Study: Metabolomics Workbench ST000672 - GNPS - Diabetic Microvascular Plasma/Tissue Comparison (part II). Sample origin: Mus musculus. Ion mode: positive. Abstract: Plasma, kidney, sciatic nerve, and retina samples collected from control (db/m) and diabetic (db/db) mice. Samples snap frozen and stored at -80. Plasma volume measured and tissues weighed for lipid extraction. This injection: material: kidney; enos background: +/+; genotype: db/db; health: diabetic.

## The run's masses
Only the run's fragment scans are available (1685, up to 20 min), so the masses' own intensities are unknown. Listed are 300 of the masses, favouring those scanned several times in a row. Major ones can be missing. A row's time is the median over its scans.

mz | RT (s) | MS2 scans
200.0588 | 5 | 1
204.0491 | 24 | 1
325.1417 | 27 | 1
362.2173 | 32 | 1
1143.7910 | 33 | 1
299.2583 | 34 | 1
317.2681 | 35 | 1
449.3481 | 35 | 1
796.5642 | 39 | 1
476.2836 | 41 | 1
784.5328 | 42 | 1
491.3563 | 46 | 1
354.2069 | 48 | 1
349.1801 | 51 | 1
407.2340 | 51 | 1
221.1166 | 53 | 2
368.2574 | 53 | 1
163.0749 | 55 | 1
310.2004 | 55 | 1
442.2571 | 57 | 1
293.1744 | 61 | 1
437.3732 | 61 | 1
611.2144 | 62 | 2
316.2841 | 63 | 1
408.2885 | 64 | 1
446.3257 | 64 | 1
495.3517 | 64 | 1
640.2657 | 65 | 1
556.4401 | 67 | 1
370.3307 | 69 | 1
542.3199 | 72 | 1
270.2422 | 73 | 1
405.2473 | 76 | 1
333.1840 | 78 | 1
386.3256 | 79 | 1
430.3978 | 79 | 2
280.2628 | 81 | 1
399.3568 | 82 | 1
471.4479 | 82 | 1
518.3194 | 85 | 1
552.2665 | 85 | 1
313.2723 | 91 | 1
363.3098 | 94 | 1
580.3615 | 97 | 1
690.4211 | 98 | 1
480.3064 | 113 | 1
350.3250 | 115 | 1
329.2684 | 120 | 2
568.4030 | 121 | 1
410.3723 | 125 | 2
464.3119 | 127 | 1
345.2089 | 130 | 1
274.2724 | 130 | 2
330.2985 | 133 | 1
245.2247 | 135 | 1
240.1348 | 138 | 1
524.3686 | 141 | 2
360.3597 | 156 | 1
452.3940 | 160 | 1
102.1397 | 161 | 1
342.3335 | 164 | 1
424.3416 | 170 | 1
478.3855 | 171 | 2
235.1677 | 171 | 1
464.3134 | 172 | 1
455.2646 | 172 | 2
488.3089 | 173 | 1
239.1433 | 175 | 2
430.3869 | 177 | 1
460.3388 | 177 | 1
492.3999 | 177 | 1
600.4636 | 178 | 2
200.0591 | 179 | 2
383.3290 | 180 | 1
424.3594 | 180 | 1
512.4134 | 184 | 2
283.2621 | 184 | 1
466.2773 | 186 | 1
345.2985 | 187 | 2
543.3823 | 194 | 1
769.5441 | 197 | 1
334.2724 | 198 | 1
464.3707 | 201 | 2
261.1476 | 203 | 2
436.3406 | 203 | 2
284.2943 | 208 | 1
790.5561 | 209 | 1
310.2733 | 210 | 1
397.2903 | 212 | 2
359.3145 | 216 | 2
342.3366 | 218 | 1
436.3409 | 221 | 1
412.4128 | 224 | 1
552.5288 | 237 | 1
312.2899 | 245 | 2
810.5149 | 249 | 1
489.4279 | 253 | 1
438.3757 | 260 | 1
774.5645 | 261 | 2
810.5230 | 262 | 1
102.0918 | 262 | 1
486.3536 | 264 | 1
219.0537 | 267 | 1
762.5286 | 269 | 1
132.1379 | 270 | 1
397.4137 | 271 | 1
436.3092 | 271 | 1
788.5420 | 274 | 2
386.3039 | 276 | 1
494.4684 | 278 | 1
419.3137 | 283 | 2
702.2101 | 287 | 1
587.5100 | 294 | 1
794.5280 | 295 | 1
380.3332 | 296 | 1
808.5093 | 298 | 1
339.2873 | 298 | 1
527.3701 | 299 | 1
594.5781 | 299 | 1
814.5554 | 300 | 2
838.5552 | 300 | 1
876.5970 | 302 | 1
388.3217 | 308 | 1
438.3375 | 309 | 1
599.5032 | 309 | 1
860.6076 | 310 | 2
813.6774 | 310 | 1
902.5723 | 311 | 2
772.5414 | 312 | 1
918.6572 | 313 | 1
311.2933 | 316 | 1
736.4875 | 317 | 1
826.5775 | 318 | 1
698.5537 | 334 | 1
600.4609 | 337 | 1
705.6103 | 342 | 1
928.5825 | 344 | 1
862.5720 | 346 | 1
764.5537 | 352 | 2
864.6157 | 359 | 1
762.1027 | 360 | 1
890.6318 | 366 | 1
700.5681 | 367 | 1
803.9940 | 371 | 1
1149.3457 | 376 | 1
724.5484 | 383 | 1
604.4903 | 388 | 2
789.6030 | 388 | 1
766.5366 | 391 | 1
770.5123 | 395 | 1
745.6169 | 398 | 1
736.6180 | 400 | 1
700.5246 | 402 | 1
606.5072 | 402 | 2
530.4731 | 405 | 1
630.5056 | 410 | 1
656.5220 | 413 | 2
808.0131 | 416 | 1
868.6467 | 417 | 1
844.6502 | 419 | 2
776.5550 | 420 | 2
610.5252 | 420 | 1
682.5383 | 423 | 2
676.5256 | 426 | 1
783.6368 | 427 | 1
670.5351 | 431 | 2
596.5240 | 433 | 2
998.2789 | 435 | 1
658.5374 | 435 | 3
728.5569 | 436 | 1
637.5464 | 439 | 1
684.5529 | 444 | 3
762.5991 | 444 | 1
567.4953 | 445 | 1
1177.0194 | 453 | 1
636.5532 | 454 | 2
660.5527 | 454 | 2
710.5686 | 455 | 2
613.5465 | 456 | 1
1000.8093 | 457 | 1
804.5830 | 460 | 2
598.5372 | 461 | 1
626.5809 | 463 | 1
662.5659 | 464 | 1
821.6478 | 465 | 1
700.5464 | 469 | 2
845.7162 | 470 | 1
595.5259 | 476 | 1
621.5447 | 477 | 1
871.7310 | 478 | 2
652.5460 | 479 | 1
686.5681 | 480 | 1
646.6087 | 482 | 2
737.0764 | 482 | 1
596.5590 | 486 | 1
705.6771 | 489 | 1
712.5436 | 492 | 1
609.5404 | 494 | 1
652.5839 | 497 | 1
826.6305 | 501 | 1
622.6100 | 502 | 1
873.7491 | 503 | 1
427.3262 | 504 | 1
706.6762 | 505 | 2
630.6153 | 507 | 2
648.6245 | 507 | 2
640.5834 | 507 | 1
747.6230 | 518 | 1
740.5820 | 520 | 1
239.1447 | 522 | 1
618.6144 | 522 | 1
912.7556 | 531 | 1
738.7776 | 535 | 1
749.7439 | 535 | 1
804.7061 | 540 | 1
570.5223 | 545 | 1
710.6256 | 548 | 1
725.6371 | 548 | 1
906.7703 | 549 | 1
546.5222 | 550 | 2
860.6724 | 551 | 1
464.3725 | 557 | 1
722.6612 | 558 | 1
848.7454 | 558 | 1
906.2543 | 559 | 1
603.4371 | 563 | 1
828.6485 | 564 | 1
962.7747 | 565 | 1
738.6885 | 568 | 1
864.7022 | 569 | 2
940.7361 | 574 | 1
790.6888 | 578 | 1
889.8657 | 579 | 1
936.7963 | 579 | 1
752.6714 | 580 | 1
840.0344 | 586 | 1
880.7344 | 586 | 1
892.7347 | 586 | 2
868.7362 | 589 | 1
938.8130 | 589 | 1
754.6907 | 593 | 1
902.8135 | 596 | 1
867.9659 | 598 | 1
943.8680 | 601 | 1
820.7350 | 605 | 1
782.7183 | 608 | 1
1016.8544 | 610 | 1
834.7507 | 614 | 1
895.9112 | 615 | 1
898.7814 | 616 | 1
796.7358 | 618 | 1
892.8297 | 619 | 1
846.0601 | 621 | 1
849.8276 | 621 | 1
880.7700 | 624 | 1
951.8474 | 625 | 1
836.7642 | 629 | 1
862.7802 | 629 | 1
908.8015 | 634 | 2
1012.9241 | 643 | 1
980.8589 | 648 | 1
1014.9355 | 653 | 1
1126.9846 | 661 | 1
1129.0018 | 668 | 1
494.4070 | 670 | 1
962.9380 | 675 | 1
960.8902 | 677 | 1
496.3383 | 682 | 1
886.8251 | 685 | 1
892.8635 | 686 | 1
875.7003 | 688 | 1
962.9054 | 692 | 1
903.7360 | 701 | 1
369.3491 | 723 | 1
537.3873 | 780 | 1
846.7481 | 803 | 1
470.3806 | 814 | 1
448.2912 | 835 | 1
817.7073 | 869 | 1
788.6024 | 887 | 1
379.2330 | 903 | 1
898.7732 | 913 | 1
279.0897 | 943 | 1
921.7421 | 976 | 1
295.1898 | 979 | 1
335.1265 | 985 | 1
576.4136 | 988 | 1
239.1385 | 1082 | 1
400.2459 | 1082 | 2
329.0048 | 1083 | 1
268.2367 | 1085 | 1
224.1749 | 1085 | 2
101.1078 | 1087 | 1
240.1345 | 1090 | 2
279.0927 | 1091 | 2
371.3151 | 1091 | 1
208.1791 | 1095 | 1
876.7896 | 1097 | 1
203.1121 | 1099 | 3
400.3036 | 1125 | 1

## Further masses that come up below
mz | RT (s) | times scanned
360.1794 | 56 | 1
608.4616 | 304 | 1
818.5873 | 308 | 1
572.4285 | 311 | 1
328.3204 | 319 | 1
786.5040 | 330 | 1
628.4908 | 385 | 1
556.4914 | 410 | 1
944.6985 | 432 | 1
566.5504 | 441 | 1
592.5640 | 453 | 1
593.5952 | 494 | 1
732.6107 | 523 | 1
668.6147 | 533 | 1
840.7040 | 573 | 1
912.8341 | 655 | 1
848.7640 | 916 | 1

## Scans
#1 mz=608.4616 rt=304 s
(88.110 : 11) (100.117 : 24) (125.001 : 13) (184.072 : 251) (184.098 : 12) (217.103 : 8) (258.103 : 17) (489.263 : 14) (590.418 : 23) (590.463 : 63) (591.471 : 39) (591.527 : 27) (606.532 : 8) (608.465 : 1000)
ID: Tentatively the lipid LPC 24:0 (C32H66NO7P, [M+H]+). (p = 0.52).
Fragment ions: 184.072: C5H15NO4P+ | 608.465: precursor

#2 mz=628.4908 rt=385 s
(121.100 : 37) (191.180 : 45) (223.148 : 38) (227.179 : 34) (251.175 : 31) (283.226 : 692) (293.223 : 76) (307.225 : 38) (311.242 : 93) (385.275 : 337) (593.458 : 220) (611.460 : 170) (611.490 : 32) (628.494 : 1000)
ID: Level 3: DG 14:1_22:6 | C39H62O5 | [M+NH4]+.
Fragment ions: 191.180: C14H23+ | 223.148: C17H19+ | 227.179: C17H23+ | 283.226: C17H31O3+ | 307.225: C19H31O3+ | 385.275: C25H37O3+ | 593.458: C39H61O4+ (loss of H2O + NH3) | 628.494: precursor

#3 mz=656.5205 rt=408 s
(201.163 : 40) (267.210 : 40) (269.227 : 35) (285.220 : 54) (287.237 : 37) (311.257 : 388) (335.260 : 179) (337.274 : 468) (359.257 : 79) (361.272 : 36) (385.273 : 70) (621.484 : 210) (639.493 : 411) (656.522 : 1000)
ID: diacylglycerol; DG 38:7; C41H66O5; [M+NH4]+.
Fragment ions: 201.163: C15H21+ | 267.210: C20H27+ | 269.227: C20H29+ | 285.220: C20H29O+ | 287.237: C20H31O+ | 311.257: C19H35O3+ | 335.260: C21H35O3+ | 337.274: C21H37O3+ | 359.257: C23H35O3+ | 361.272: C23H37O3+ | 385.273: C25H37O3+ | 621.484: C41H65O4+ (loss of H2O + NH3) | 656.522: precursor

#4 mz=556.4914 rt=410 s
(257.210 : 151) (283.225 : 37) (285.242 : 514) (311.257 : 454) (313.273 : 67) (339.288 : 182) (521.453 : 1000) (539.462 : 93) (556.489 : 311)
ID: Fragments are those of a diacylglycerol. Mass fits DG 30:1, C33H62O5, as [M+NH4]+.
Fragment ions: 257.210: C15H29O3+ | 285.242: C17H33O3+ | 311.257: C19H35O3+ | 313.273: C19H37O3+ | 339.288: C21H39O3+ | 521.453: C33H61O4+ (loss of H2O + NH3) | 556.489: precursor

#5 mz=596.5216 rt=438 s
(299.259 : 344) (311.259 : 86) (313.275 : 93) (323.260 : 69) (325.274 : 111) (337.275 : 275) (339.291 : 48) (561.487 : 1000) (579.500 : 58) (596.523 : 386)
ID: diacylglycerol; DG 15:0_18:2; C36H66O5; [M+NH4]+.
Fragment ions: 299.259: C18H35O3+ | 311.259: C19H35O3+ | 313.275: C19H37O3+ | 325.274: C20H37O3+ | 337.275: C21H37O3+ | 339.291: C21H39O3+ | 561.487: C36H65O4+ (loss of H2O + NH3) | 579.500: C36H67O5+ (loss of NH3) | 596.523: precursor

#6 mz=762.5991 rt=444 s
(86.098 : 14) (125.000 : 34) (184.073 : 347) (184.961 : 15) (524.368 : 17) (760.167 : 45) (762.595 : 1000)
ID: Fragments are those of a phosphatidylcholine. Mass fits PC 34:0, C42H84NO8P, as [M+H]+.
Fragment ions: 125.000: C2H6O4P+ | 184.073: C5H15NO4P+ | 524.368: C26H55NO7P+ | 762.595: precursor

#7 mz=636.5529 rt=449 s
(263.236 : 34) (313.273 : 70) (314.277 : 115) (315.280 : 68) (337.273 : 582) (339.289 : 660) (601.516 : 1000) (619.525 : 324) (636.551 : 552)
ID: Fragments are those of a diacylglycerol. Mass fits DG 18:1_18:2, C39H70O5, as [M+NH4]+.
Fragment ions: 313.273: C19H37O3+ | 337.273: C21H37O3+ | 339.289: C21H39O3+ | 601.516: C39H69O4+ (loss of H2O + NH3) | 636.551: precursor

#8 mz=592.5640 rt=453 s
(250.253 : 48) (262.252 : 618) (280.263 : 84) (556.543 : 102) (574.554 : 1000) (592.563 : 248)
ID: Tentatively the lipid Cer 38:2;O2 (C38H73NO3, [M+H]+). (p = 0.59).
Fragment ions: 250.253: C17H32N+ | 262.252: C18H32N+ | 280.263: C18H34NO+ | 556.543: C38H70NO+ (loss of 2 H2O) | 574.554: C38H72NO2+ (loss of H2O) | 592.563: precursor

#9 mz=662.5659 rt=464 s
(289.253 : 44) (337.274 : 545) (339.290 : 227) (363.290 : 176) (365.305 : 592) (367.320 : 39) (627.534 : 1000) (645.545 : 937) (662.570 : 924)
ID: Fragments are those of a diacylglycerol. Mass fits DG 38:4, C41H72O5, as [M+NH4]+.
Fragment ions: 289.253: C20H33O+ | 337.274: C21H37O3+ | 339.290: C21H39O3+ | 363.290: C23H39O3+ | 365.305: C23H41O3+ | 627.534: C41H71O4+ (loss of H2O + NH3) | 645.545: C41H73O5+ (loss of NH3) | 662.570: precursor

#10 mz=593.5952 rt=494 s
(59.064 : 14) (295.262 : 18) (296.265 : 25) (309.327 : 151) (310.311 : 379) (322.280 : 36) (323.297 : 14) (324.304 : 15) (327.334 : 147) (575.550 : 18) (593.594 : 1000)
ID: [M+H]+ of C38H76N2O2; a weak lead is CCCCCCCCCCCCCCCCCC(=O)NCCNC(=O)CCCCCCCCCCCCCCCCC or something close to it. (p = 0.61). Likely class: Fatty Acyls. A better scan would help confirm this.
Fragment ions: 295.262: C19H35O2+ | 309.327: C20H41N2+ | 310.311: C20H40NO+ | 593.594: precursor

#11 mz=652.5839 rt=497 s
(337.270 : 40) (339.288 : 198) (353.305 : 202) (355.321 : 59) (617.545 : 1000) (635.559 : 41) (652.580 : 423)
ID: Fragments are those of a diacylglycerol. Mass fits DG 18:1_19:1, C40H74O5, as [M+NH4]+.
Fragment ions: 339.288: C21H39O3+ | 353.305: C22H41O3+ | 355.321: C22H43O3+ | 635.559: C40H75O5+ (loss of NH3) | 652.580: precursor

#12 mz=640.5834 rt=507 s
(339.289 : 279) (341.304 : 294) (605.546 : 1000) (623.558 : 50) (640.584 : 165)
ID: The fragments point to diacylglycerol: DG 18:0_18:1, C39H74O5, [M+NH4]+. Chain lengths come from the fragments; sn-positions and double-bond positions are open.
Fragment ions: 339.289: C21H39O3+ | 341.304: C21H41O3+ | 623.558: C39H75O5+ (loss of NH3) | 640.584: precursor

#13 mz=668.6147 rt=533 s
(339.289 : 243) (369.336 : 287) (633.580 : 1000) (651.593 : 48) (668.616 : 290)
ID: Level 3: DG 18:1_20:0 | C41H78O5 | [M+NH4]+. Double-bond positions are not determined.
Fragment ions: 339.289: C21H39O3+ | 369.336: C23H45O3+ | 633.580: C41H77O4+ (loss of H2O + NH3) | 651.593: C41H79O5+ (loss of NH3) | 668.616: precursor

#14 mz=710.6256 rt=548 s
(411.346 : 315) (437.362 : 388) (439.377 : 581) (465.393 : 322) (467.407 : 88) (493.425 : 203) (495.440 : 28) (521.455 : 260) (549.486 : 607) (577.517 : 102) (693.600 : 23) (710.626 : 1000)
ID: Level 3: TG 40:1 | C43H80O6 | [M+NH4]+.
Fragment ions: 411.346: C25H47O4+ | 437.362: C27H49O4+ | 439.377: C27H51O4+ | 465.393: C29H53O4+ | 467.407: C29H55O4+ | 493.425: C31H57O4+ | 495.440: C31H59O4+ | 521.455: C33H61O4+ | 549.486: C35H65O4+ | 577.517: C37H69O4+ | 710.626: precursor

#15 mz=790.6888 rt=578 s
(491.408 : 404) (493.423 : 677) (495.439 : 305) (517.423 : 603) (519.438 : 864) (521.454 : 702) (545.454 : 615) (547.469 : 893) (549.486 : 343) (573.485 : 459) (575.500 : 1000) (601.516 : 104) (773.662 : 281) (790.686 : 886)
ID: [M+NH4]+ of TG 46:3, C49H88O6 (rule-based lipid annotation). Only the total of carbons and double bonds is known.
Fragment ions: 491.408: C31H55O4+ | 493.423: C31H57O4+ | 495.439: C31H59O4+ | 517.423: C33H57O4+ | 519.438: C33H59O4+ | 521.454: C33H61O4+ | 545.454: C35H61O4+ | 547.469: C35H63O4+ | 549.486: C35H65O4+ | 573.485: C37H65O4+ | 575.500: C37H67O4+ | 601.516: C39H69O4+ | 773.662: C49H89O6+ (loss of NH3) | 790.686: precursor

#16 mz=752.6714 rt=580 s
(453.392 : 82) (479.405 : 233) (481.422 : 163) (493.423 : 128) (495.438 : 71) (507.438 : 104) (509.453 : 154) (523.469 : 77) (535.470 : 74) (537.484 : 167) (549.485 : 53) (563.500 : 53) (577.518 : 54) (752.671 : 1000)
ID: triacylglycerol; TG 43:1; C46H86O6; [M+NH4]+.
Fragment ions: 453.392: C28H53O4+ | 481.422: C30H57O4+ | 493.423: C31H57O4+ | 495.438: C31H59O4+ | 507.438: C32H59O4+ | 535.470: C34H63O4+ | 549.485: C35H65O4+ | 577.518: C37H69O4+ | 752.671: precursor

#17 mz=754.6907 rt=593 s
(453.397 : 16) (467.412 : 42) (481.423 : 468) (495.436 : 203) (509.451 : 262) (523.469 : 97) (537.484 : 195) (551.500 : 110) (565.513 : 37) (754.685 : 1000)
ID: [M+NH4]+ of TG 43:0, C46H88O6 (rule-based lipid annotation).
Fragment ions: 467.412: C29H55O4+ | 481.423: C30H57O4+ | 551.500: C35H67O4+ | 754.685: precursor

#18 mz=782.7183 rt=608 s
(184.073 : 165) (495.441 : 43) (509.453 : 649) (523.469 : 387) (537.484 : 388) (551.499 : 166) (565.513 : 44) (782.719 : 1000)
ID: Lipid: TG 45:0 (C48H92O6, [M+NH4]+).
Fragment ions: 495.441: C31H59O4+ | 782.719: precursor

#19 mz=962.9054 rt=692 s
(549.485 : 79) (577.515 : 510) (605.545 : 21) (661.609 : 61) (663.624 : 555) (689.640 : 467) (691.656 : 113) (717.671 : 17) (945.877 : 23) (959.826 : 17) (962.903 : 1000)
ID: Lipid: TG 58:1 (C61H116O6, [M+NH4]+).
Fragment ions: 549.485: C35H65O4+ | 661.609: C43H81O4+ | 962.903: precursor

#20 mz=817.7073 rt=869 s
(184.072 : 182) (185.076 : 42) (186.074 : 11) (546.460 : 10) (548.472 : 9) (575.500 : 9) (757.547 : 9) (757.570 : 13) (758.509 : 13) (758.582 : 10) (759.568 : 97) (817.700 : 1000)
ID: SM 42:0;O2, C47H97N2O6P, [M+H]+; sphingomyelin by its class-specific fragments.
Fragment ions: 184.072: C5H15NO4P+

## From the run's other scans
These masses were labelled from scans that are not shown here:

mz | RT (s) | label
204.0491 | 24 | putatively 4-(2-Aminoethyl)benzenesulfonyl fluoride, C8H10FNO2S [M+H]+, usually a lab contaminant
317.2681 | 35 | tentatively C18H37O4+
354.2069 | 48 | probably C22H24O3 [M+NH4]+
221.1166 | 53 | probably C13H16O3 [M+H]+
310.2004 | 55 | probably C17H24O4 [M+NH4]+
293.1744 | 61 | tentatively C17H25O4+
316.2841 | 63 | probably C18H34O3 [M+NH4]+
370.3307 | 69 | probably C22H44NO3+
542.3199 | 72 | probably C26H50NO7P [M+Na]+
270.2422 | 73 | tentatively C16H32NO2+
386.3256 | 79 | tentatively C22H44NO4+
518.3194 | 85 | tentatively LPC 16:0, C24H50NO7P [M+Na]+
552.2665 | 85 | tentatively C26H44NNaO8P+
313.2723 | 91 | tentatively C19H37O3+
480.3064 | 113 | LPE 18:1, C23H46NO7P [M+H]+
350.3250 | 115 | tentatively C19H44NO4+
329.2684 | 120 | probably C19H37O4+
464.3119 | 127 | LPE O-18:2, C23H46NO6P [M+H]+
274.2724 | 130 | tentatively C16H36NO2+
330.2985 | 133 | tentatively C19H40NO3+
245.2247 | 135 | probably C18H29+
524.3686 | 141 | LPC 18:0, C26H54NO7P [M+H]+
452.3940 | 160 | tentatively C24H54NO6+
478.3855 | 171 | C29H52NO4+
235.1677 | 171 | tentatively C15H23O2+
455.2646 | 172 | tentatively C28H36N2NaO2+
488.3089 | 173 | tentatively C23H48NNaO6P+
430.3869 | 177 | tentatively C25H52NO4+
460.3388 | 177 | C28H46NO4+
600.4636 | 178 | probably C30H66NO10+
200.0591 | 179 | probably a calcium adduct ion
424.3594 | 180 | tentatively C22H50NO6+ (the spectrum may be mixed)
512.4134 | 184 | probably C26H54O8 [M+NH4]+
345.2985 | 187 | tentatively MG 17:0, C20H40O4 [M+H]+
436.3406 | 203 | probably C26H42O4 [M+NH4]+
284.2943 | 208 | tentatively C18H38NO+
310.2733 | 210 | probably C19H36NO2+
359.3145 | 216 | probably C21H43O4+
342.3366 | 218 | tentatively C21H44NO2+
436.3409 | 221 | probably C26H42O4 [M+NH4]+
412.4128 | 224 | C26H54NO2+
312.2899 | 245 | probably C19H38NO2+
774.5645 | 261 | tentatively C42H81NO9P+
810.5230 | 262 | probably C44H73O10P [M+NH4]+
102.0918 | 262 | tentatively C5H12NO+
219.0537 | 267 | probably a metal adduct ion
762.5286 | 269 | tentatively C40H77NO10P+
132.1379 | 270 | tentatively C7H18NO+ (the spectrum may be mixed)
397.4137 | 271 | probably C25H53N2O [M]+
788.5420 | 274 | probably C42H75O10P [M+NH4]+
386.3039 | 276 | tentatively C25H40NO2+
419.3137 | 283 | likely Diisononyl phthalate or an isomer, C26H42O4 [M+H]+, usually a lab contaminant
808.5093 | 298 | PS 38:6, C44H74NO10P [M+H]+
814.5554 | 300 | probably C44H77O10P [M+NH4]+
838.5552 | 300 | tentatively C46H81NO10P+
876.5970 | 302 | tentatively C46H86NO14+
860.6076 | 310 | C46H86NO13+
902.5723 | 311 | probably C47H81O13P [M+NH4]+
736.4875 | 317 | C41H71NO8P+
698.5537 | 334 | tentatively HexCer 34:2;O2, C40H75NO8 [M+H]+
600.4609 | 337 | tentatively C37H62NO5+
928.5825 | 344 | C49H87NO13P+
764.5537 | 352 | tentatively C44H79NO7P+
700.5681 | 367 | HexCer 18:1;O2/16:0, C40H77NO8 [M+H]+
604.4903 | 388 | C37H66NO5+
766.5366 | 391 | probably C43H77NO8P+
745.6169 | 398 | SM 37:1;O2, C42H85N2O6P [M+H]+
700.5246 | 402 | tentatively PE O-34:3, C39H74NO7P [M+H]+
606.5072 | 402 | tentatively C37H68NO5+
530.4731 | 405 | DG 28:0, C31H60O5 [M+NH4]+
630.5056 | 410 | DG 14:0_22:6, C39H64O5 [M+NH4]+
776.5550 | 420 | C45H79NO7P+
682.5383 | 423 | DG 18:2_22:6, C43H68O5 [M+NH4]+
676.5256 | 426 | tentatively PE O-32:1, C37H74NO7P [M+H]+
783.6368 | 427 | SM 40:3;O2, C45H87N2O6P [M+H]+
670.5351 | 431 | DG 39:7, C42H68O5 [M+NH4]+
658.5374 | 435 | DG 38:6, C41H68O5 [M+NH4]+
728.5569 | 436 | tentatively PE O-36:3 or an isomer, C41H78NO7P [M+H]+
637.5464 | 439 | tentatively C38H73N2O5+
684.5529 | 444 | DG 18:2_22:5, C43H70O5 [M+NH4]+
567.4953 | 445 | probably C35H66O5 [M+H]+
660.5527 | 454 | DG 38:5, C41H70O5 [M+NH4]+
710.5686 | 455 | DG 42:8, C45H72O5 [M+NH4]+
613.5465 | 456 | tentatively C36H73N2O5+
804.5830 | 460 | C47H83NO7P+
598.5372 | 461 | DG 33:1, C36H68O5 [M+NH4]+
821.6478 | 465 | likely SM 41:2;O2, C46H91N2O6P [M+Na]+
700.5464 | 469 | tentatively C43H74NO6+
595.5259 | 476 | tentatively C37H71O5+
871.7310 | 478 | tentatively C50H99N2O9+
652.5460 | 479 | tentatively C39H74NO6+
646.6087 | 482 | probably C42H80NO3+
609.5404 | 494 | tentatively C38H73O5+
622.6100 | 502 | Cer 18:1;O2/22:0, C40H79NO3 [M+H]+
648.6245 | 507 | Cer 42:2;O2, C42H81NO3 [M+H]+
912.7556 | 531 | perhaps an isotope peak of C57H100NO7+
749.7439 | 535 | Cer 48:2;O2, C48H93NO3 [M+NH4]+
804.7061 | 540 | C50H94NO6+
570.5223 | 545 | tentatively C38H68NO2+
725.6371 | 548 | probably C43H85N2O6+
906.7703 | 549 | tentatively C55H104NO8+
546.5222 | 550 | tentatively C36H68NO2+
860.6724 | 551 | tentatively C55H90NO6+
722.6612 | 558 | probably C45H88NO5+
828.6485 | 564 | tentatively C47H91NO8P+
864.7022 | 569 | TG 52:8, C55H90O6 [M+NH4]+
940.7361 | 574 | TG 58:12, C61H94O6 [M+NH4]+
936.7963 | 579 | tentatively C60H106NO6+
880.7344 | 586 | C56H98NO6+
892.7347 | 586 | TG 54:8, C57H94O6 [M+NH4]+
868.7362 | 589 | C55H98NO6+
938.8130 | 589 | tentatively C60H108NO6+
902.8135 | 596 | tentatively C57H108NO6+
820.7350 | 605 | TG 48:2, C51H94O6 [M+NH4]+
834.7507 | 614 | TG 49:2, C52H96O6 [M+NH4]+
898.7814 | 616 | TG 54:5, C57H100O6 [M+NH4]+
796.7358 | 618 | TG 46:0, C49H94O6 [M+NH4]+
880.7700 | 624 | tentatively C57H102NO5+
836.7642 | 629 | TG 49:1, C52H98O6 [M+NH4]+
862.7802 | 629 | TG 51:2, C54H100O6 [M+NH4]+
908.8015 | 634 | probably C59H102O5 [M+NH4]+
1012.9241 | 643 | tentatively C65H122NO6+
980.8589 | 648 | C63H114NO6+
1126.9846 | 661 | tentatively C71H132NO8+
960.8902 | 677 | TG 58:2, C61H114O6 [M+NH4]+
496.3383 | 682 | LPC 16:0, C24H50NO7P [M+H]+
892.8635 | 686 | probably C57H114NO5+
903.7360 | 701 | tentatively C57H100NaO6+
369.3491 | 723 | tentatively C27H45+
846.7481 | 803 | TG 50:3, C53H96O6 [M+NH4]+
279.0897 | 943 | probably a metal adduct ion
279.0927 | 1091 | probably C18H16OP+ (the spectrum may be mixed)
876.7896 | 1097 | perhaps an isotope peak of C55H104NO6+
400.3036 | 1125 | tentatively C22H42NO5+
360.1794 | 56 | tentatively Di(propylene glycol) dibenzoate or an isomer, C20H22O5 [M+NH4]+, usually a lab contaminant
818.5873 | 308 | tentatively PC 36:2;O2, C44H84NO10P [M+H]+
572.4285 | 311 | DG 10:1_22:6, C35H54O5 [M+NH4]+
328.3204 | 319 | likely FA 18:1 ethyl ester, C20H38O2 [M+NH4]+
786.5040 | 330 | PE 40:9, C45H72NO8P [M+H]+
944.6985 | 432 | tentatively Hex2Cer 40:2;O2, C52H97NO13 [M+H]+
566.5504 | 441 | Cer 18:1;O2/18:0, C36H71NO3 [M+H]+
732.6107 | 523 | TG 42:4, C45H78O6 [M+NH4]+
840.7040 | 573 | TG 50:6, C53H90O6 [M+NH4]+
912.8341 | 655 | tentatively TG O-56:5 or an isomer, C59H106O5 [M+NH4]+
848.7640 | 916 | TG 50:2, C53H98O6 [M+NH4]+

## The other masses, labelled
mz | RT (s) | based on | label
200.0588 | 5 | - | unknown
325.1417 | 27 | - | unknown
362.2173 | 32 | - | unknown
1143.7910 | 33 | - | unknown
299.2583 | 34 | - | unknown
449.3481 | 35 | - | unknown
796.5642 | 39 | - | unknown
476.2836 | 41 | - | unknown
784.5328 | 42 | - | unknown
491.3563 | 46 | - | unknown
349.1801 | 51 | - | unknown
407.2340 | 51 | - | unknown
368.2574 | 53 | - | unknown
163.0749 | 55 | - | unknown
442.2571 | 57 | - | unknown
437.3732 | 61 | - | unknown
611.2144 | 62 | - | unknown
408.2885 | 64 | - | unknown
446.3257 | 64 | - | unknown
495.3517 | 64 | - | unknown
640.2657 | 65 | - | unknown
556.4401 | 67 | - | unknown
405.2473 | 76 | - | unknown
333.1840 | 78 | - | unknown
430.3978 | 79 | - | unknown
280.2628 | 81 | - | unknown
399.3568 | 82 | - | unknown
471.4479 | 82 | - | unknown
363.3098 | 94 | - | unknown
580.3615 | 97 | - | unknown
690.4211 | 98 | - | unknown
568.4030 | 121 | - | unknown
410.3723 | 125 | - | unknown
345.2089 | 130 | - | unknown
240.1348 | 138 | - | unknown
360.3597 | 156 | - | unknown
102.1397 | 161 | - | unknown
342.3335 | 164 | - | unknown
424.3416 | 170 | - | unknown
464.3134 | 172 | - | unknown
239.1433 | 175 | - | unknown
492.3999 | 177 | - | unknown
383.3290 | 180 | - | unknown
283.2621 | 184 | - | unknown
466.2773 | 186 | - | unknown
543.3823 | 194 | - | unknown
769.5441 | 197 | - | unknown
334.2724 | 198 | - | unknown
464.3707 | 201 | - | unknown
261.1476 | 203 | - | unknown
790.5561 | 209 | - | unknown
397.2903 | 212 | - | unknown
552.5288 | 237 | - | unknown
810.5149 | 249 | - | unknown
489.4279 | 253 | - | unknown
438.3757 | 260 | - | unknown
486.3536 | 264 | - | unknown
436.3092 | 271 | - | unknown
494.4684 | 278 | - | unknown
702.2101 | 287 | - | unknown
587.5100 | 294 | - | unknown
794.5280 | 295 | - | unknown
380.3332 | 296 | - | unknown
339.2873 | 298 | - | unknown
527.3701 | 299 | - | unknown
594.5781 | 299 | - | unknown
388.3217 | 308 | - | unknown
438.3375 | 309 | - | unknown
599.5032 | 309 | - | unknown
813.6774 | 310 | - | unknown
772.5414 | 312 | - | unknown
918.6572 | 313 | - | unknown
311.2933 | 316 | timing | probably [M+H]+ of the molecule that gives 328.3204 (likely FA 18:1 ethyl ester)
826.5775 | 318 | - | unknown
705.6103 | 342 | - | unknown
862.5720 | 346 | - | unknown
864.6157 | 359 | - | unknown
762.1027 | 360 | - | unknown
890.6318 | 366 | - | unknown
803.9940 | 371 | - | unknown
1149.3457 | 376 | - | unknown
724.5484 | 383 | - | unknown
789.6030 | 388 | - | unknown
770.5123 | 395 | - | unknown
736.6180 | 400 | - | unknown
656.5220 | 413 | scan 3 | DG 38:7, C41H66O5 [M+NH4]+
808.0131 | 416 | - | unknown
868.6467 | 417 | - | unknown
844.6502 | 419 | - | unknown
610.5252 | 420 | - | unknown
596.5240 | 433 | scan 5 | DG 15:0_18:2, C36H66O5 [M+NH4]+
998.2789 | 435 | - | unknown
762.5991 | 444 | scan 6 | PC 34:0, C42H84NO8P [M+H]+
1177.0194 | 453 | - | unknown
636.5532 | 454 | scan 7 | DG 18:1_18:2, C39H70O5 [M+NH4]+
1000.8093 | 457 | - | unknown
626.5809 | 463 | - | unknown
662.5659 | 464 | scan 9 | DG 38:4, C41H72O5 [M+NH4]+
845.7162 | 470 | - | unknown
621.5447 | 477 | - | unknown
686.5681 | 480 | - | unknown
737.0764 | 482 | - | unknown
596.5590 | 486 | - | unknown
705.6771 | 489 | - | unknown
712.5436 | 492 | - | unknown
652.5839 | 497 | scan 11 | DG 18:1_19:1, C40H74O5 [M+NH4]+
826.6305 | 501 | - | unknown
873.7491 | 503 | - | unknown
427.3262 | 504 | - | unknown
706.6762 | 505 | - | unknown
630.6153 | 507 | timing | probably [M+H-H2O]+ of the molecule that gives 648.6245 (Cer 42:2;O2)
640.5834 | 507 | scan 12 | DG 18:0_18:1, C39H74O5 [M+NH4]+
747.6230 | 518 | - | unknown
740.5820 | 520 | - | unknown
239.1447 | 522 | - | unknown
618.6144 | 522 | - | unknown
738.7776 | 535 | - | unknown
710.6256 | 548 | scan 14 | TG 40:1, C43H80O6 [M+NH4]+
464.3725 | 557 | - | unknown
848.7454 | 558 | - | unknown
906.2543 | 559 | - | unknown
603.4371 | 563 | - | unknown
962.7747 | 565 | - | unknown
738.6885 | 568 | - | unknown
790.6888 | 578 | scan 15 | TG 46:3, C49H88O6 [M+NH4]+
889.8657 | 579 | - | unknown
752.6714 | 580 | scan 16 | TG 43:1, C46H86O6 [M+NH4]+
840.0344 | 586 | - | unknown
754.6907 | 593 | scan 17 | TG 43:0, C46H88O6 [M+NH4]+
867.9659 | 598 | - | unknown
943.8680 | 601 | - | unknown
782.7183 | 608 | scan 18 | TG 45:0, C48H92O6 [M+NH4]+
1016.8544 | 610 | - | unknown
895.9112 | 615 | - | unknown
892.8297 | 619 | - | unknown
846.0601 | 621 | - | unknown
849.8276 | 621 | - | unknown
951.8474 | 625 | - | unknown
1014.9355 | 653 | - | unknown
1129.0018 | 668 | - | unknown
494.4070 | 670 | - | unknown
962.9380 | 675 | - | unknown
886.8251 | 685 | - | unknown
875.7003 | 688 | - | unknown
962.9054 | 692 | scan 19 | TG 58:1, C61H116O6 [M+NH4]+
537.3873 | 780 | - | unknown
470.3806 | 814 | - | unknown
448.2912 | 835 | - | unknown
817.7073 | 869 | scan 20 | SM 42:0;O2, C47H97N2O6P [M+H]+
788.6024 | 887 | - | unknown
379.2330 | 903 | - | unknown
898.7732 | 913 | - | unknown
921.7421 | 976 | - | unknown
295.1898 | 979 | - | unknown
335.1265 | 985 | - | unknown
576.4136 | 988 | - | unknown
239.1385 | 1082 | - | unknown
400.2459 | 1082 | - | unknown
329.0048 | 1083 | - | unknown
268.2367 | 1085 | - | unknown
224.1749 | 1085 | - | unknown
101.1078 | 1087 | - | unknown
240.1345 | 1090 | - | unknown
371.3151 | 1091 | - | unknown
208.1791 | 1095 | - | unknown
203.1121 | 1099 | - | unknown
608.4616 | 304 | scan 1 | tentatively LPC 24:0, C32H66NO7P [M+H]+
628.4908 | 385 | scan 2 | DG 14:1_22:6, C39H62O5 [M+NH4]+
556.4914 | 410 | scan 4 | DG 30:1, C33H62O5 [M+NH4]+
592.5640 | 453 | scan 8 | tentatively Cer 38:2;O2, C38H73NO3 [M+H]+
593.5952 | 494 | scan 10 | tentatively CCCCCCCCCCCCCCCCCC(=O)NCCNC(=O)CCCCCCCCCCCCCCCCC or an isomer, C38H76N2O2 [M+H]+, usually a lab contaminant
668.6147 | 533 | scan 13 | DG 18:1_20:0, C41H78O5 [M+NH4]+

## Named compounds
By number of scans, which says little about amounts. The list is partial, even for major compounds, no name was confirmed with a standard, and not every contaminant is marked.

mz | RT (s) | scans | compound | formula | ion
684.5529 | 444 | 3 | DG 18:2_22:5 | C43H70O5 | [M+NH4]+
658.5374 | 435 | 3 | DG 38:6 | C41H68O5 | [M+NH4]+
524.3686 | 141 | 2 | LPC 18:0 | C26H54NO7P | [M+H]+
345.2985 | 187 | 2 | tentatively MG 17:0 | C20H40O4 | [M+H]+
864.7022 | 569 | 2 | TG 52:8 | C55H90O6 | [M+NH4]+
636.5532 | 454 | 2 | DG 18:1_18:2 | C39H70O5 | [M+NH4]+
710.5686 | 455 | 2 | DG 42:8 | C45H72O5 | [M+NH4]+
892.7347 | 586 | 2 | TG 54:8 | C57H94O6 | [M+NH4]+
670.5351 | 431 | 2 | DG 39:7 | C42H68O5 | [M+NH4]+
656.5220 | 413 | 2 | DG 38:7 | C41H66O5 | [M+NH4]+
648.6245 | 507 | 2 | Cer 42:2;O2 | C42H81NO3 | [M+H]+
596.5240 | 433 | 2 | DG 15:0_18:2 | C36H66O5 | [M+NH4]+
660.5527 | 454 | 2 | DG 38:5 | C41H70O5 | [M+NH4]+
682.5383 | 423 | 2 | DG 18:2_22:6 | C43H68O5 | [M+NH4]+
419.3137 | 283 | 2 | likely Diisononyl phthalate or an isomer, usually a lab contaminant | C26H42O4 | [M+H]+
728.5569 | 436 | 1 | tentatively PE O-36:3 or an isomer | C41H78NO7P | [M+H]+
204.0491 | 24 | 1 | putatively 4-(2-Aminoethyl)benzenesulfonyl fluoride, usually a lab contaminant | C8H10FNO2S | [M+H]+
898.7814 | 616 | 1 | TG 54:5 | C57H100O6 | [M+NH4]+
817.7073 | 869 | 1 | SM 42:0;O2 | C47H97N2O6P | [M+H]+
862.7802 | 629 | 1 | TG 51:2 | C54H100O6 | [M+NH4]+
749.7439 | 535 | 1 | Cer 48:2;O2 | C48H93NO3 | [M+NH4]+
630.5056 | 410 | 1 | DG 14:0_22:6 | C39H64O5 | [M+NH4]+
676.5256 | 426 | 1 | tentatively PE O-32:1 | C37H74NO7P | [M+H]+
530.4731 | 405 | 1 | DG 28:0 | C31H60O5 | [M+NH4]+
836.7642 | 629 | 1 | TG 49:1 | C52H98O6 | [M+NH4]+
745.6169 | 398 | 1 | SM 37:1;O2 | C42H85N2O6P | [M+H]+
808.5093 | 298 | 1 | PS 38:6 | C44H74NO10P | [M+H]+
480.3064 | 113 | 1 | LPE 18:1 | C23H46NO7P | [M+H]+
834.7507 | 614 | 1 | TG 49:2 | C52H96O6 | [M+NH4]+
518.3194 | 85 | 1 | tentatively LPC 16:0 | C24H50NO7P | [M+Na]+
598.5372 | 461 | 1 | DG 33:1 | C36H68O5 | [M+NH4]+
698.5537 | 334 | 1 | tentatively HexCer 34:2;O2 | C40H75NO8 | [M+H]+
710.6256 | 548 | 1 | TG 40:1 | C43H80O6 | [M+NH4]+
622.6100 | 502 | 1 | Cer 18:1;O2/22:0 | C40H79NO3 | [M+H]+
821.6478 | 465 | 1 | likely SM 41:2;O2 | C46H91N2O6P | [M+Na]+
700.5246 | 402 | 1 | tentatively PE O-34:3 | C39H74NO7P | [M+H]+
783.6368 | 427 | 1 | SM 40:3;O2 | C45H87N2O6P | [M+H]+
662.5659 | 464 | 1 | DG 38:4 | C41H72O5 | [M+NH4]+
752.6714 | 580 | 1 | TG 43:1 | C46H86O6 | [M+NH4]+
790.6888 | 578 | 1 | TG 46:3 | C49H88O6 | [M+NH4]+
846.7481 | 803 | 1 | TG 50:3 | C53H96O6 | [M+NH4]+
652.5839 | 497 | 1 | DG 18:1_19:1 | C40H74O5 | [M+NH4]+
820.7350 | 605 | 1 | TG 48:2 | C51H94O6 | [M+NH4]+
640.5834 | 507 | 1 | DG 18:0_18:1 | C39H74O5 | [M+NH4]+
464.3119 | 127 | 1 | LPE O-18:2 | C23H46NO6P | [M+H]+
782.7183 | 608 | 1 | TG 45:0 | C48H92O6 | [M+NH4]+
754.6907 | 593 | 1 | TG 43:0 | C46H88O6 | [M+NH4]+
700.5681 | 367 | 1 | HexCer 18:1;O2/16:0 | C40H77NO8 | [M+H]+
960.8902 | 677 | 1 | TG 58:2 | C61H114O6 | [M+NH4]+
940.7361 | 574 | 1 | TG 58:12 | C61H94O6 | [M+NH4]+
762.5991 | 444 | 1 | PC 34:0 | C42H84NO8P | [M+H]+
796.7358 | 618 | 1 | TG 46:0 | C49H94O6 | [M+NH4]+
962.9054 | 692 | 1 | TG 58:1 | C61H116O6 | [M+NH4]+
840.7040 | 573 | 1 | TG 50:6 | C53H90O6 | [M+NH4]+
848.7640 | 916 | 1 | TG 50:2 | C53H98O6 | [M+NH4]+
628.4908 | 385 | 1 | DG 14:1_22:6 | C39H62O5 | [M+NH4]+
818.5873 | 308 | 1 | tentatively PC 36:2;O2 | C44H84NO10P | [M+H]+
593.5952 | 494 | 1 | tentatively CCCCCCCCCCCCCCCCCC(=O)NCCNC(=O)CCCCCCCCCCCCCCCCC or an isomer, usually a lab contaminant | C38H76N2O2 | [M+H]+
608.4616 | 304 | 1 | tentatively LPC 24:0 | C32H66NO7P | [M+H]+
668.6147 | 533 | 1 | DG 18:1_20:0 | C41H78O5 | [M+NH4]+
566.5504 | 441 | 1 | Cer 18:1;O2/18:0 | C36H71NO3 | [M+H]+
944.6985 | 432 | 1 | tentatively Hex2Cer 40:2;O2 | C52H97NO13 | [M+H]+
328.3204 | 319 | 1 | likely FA 18:1 ethyl ester | C20H38O2 | [M+NH4]+
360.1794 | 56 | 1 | tentatively Di(propylene glycol) dibenzoate or an isomer, usually a lab contaminant | C20H22O5 | [M+NH4]+
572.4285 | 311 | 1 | DG 10:1_22:6 | C35H54O5 | [M+NH4]+
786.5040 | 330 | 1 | PE 40:9 | C45H72NO8P | [M+H]+
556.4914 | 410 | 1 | DG 30:1 | C33H62O5 | [M+NH4]+
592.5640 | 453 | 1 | tentatively Cer 38:2;O2 | C38H73NO3 | [M+H]+
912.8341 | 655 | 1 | tentatively TG O-56:5 or an isomer | C59H106O5 | [M+NH4]+
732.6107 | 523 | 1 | TG 42:4 | C45H78O6 | [M+NH4]+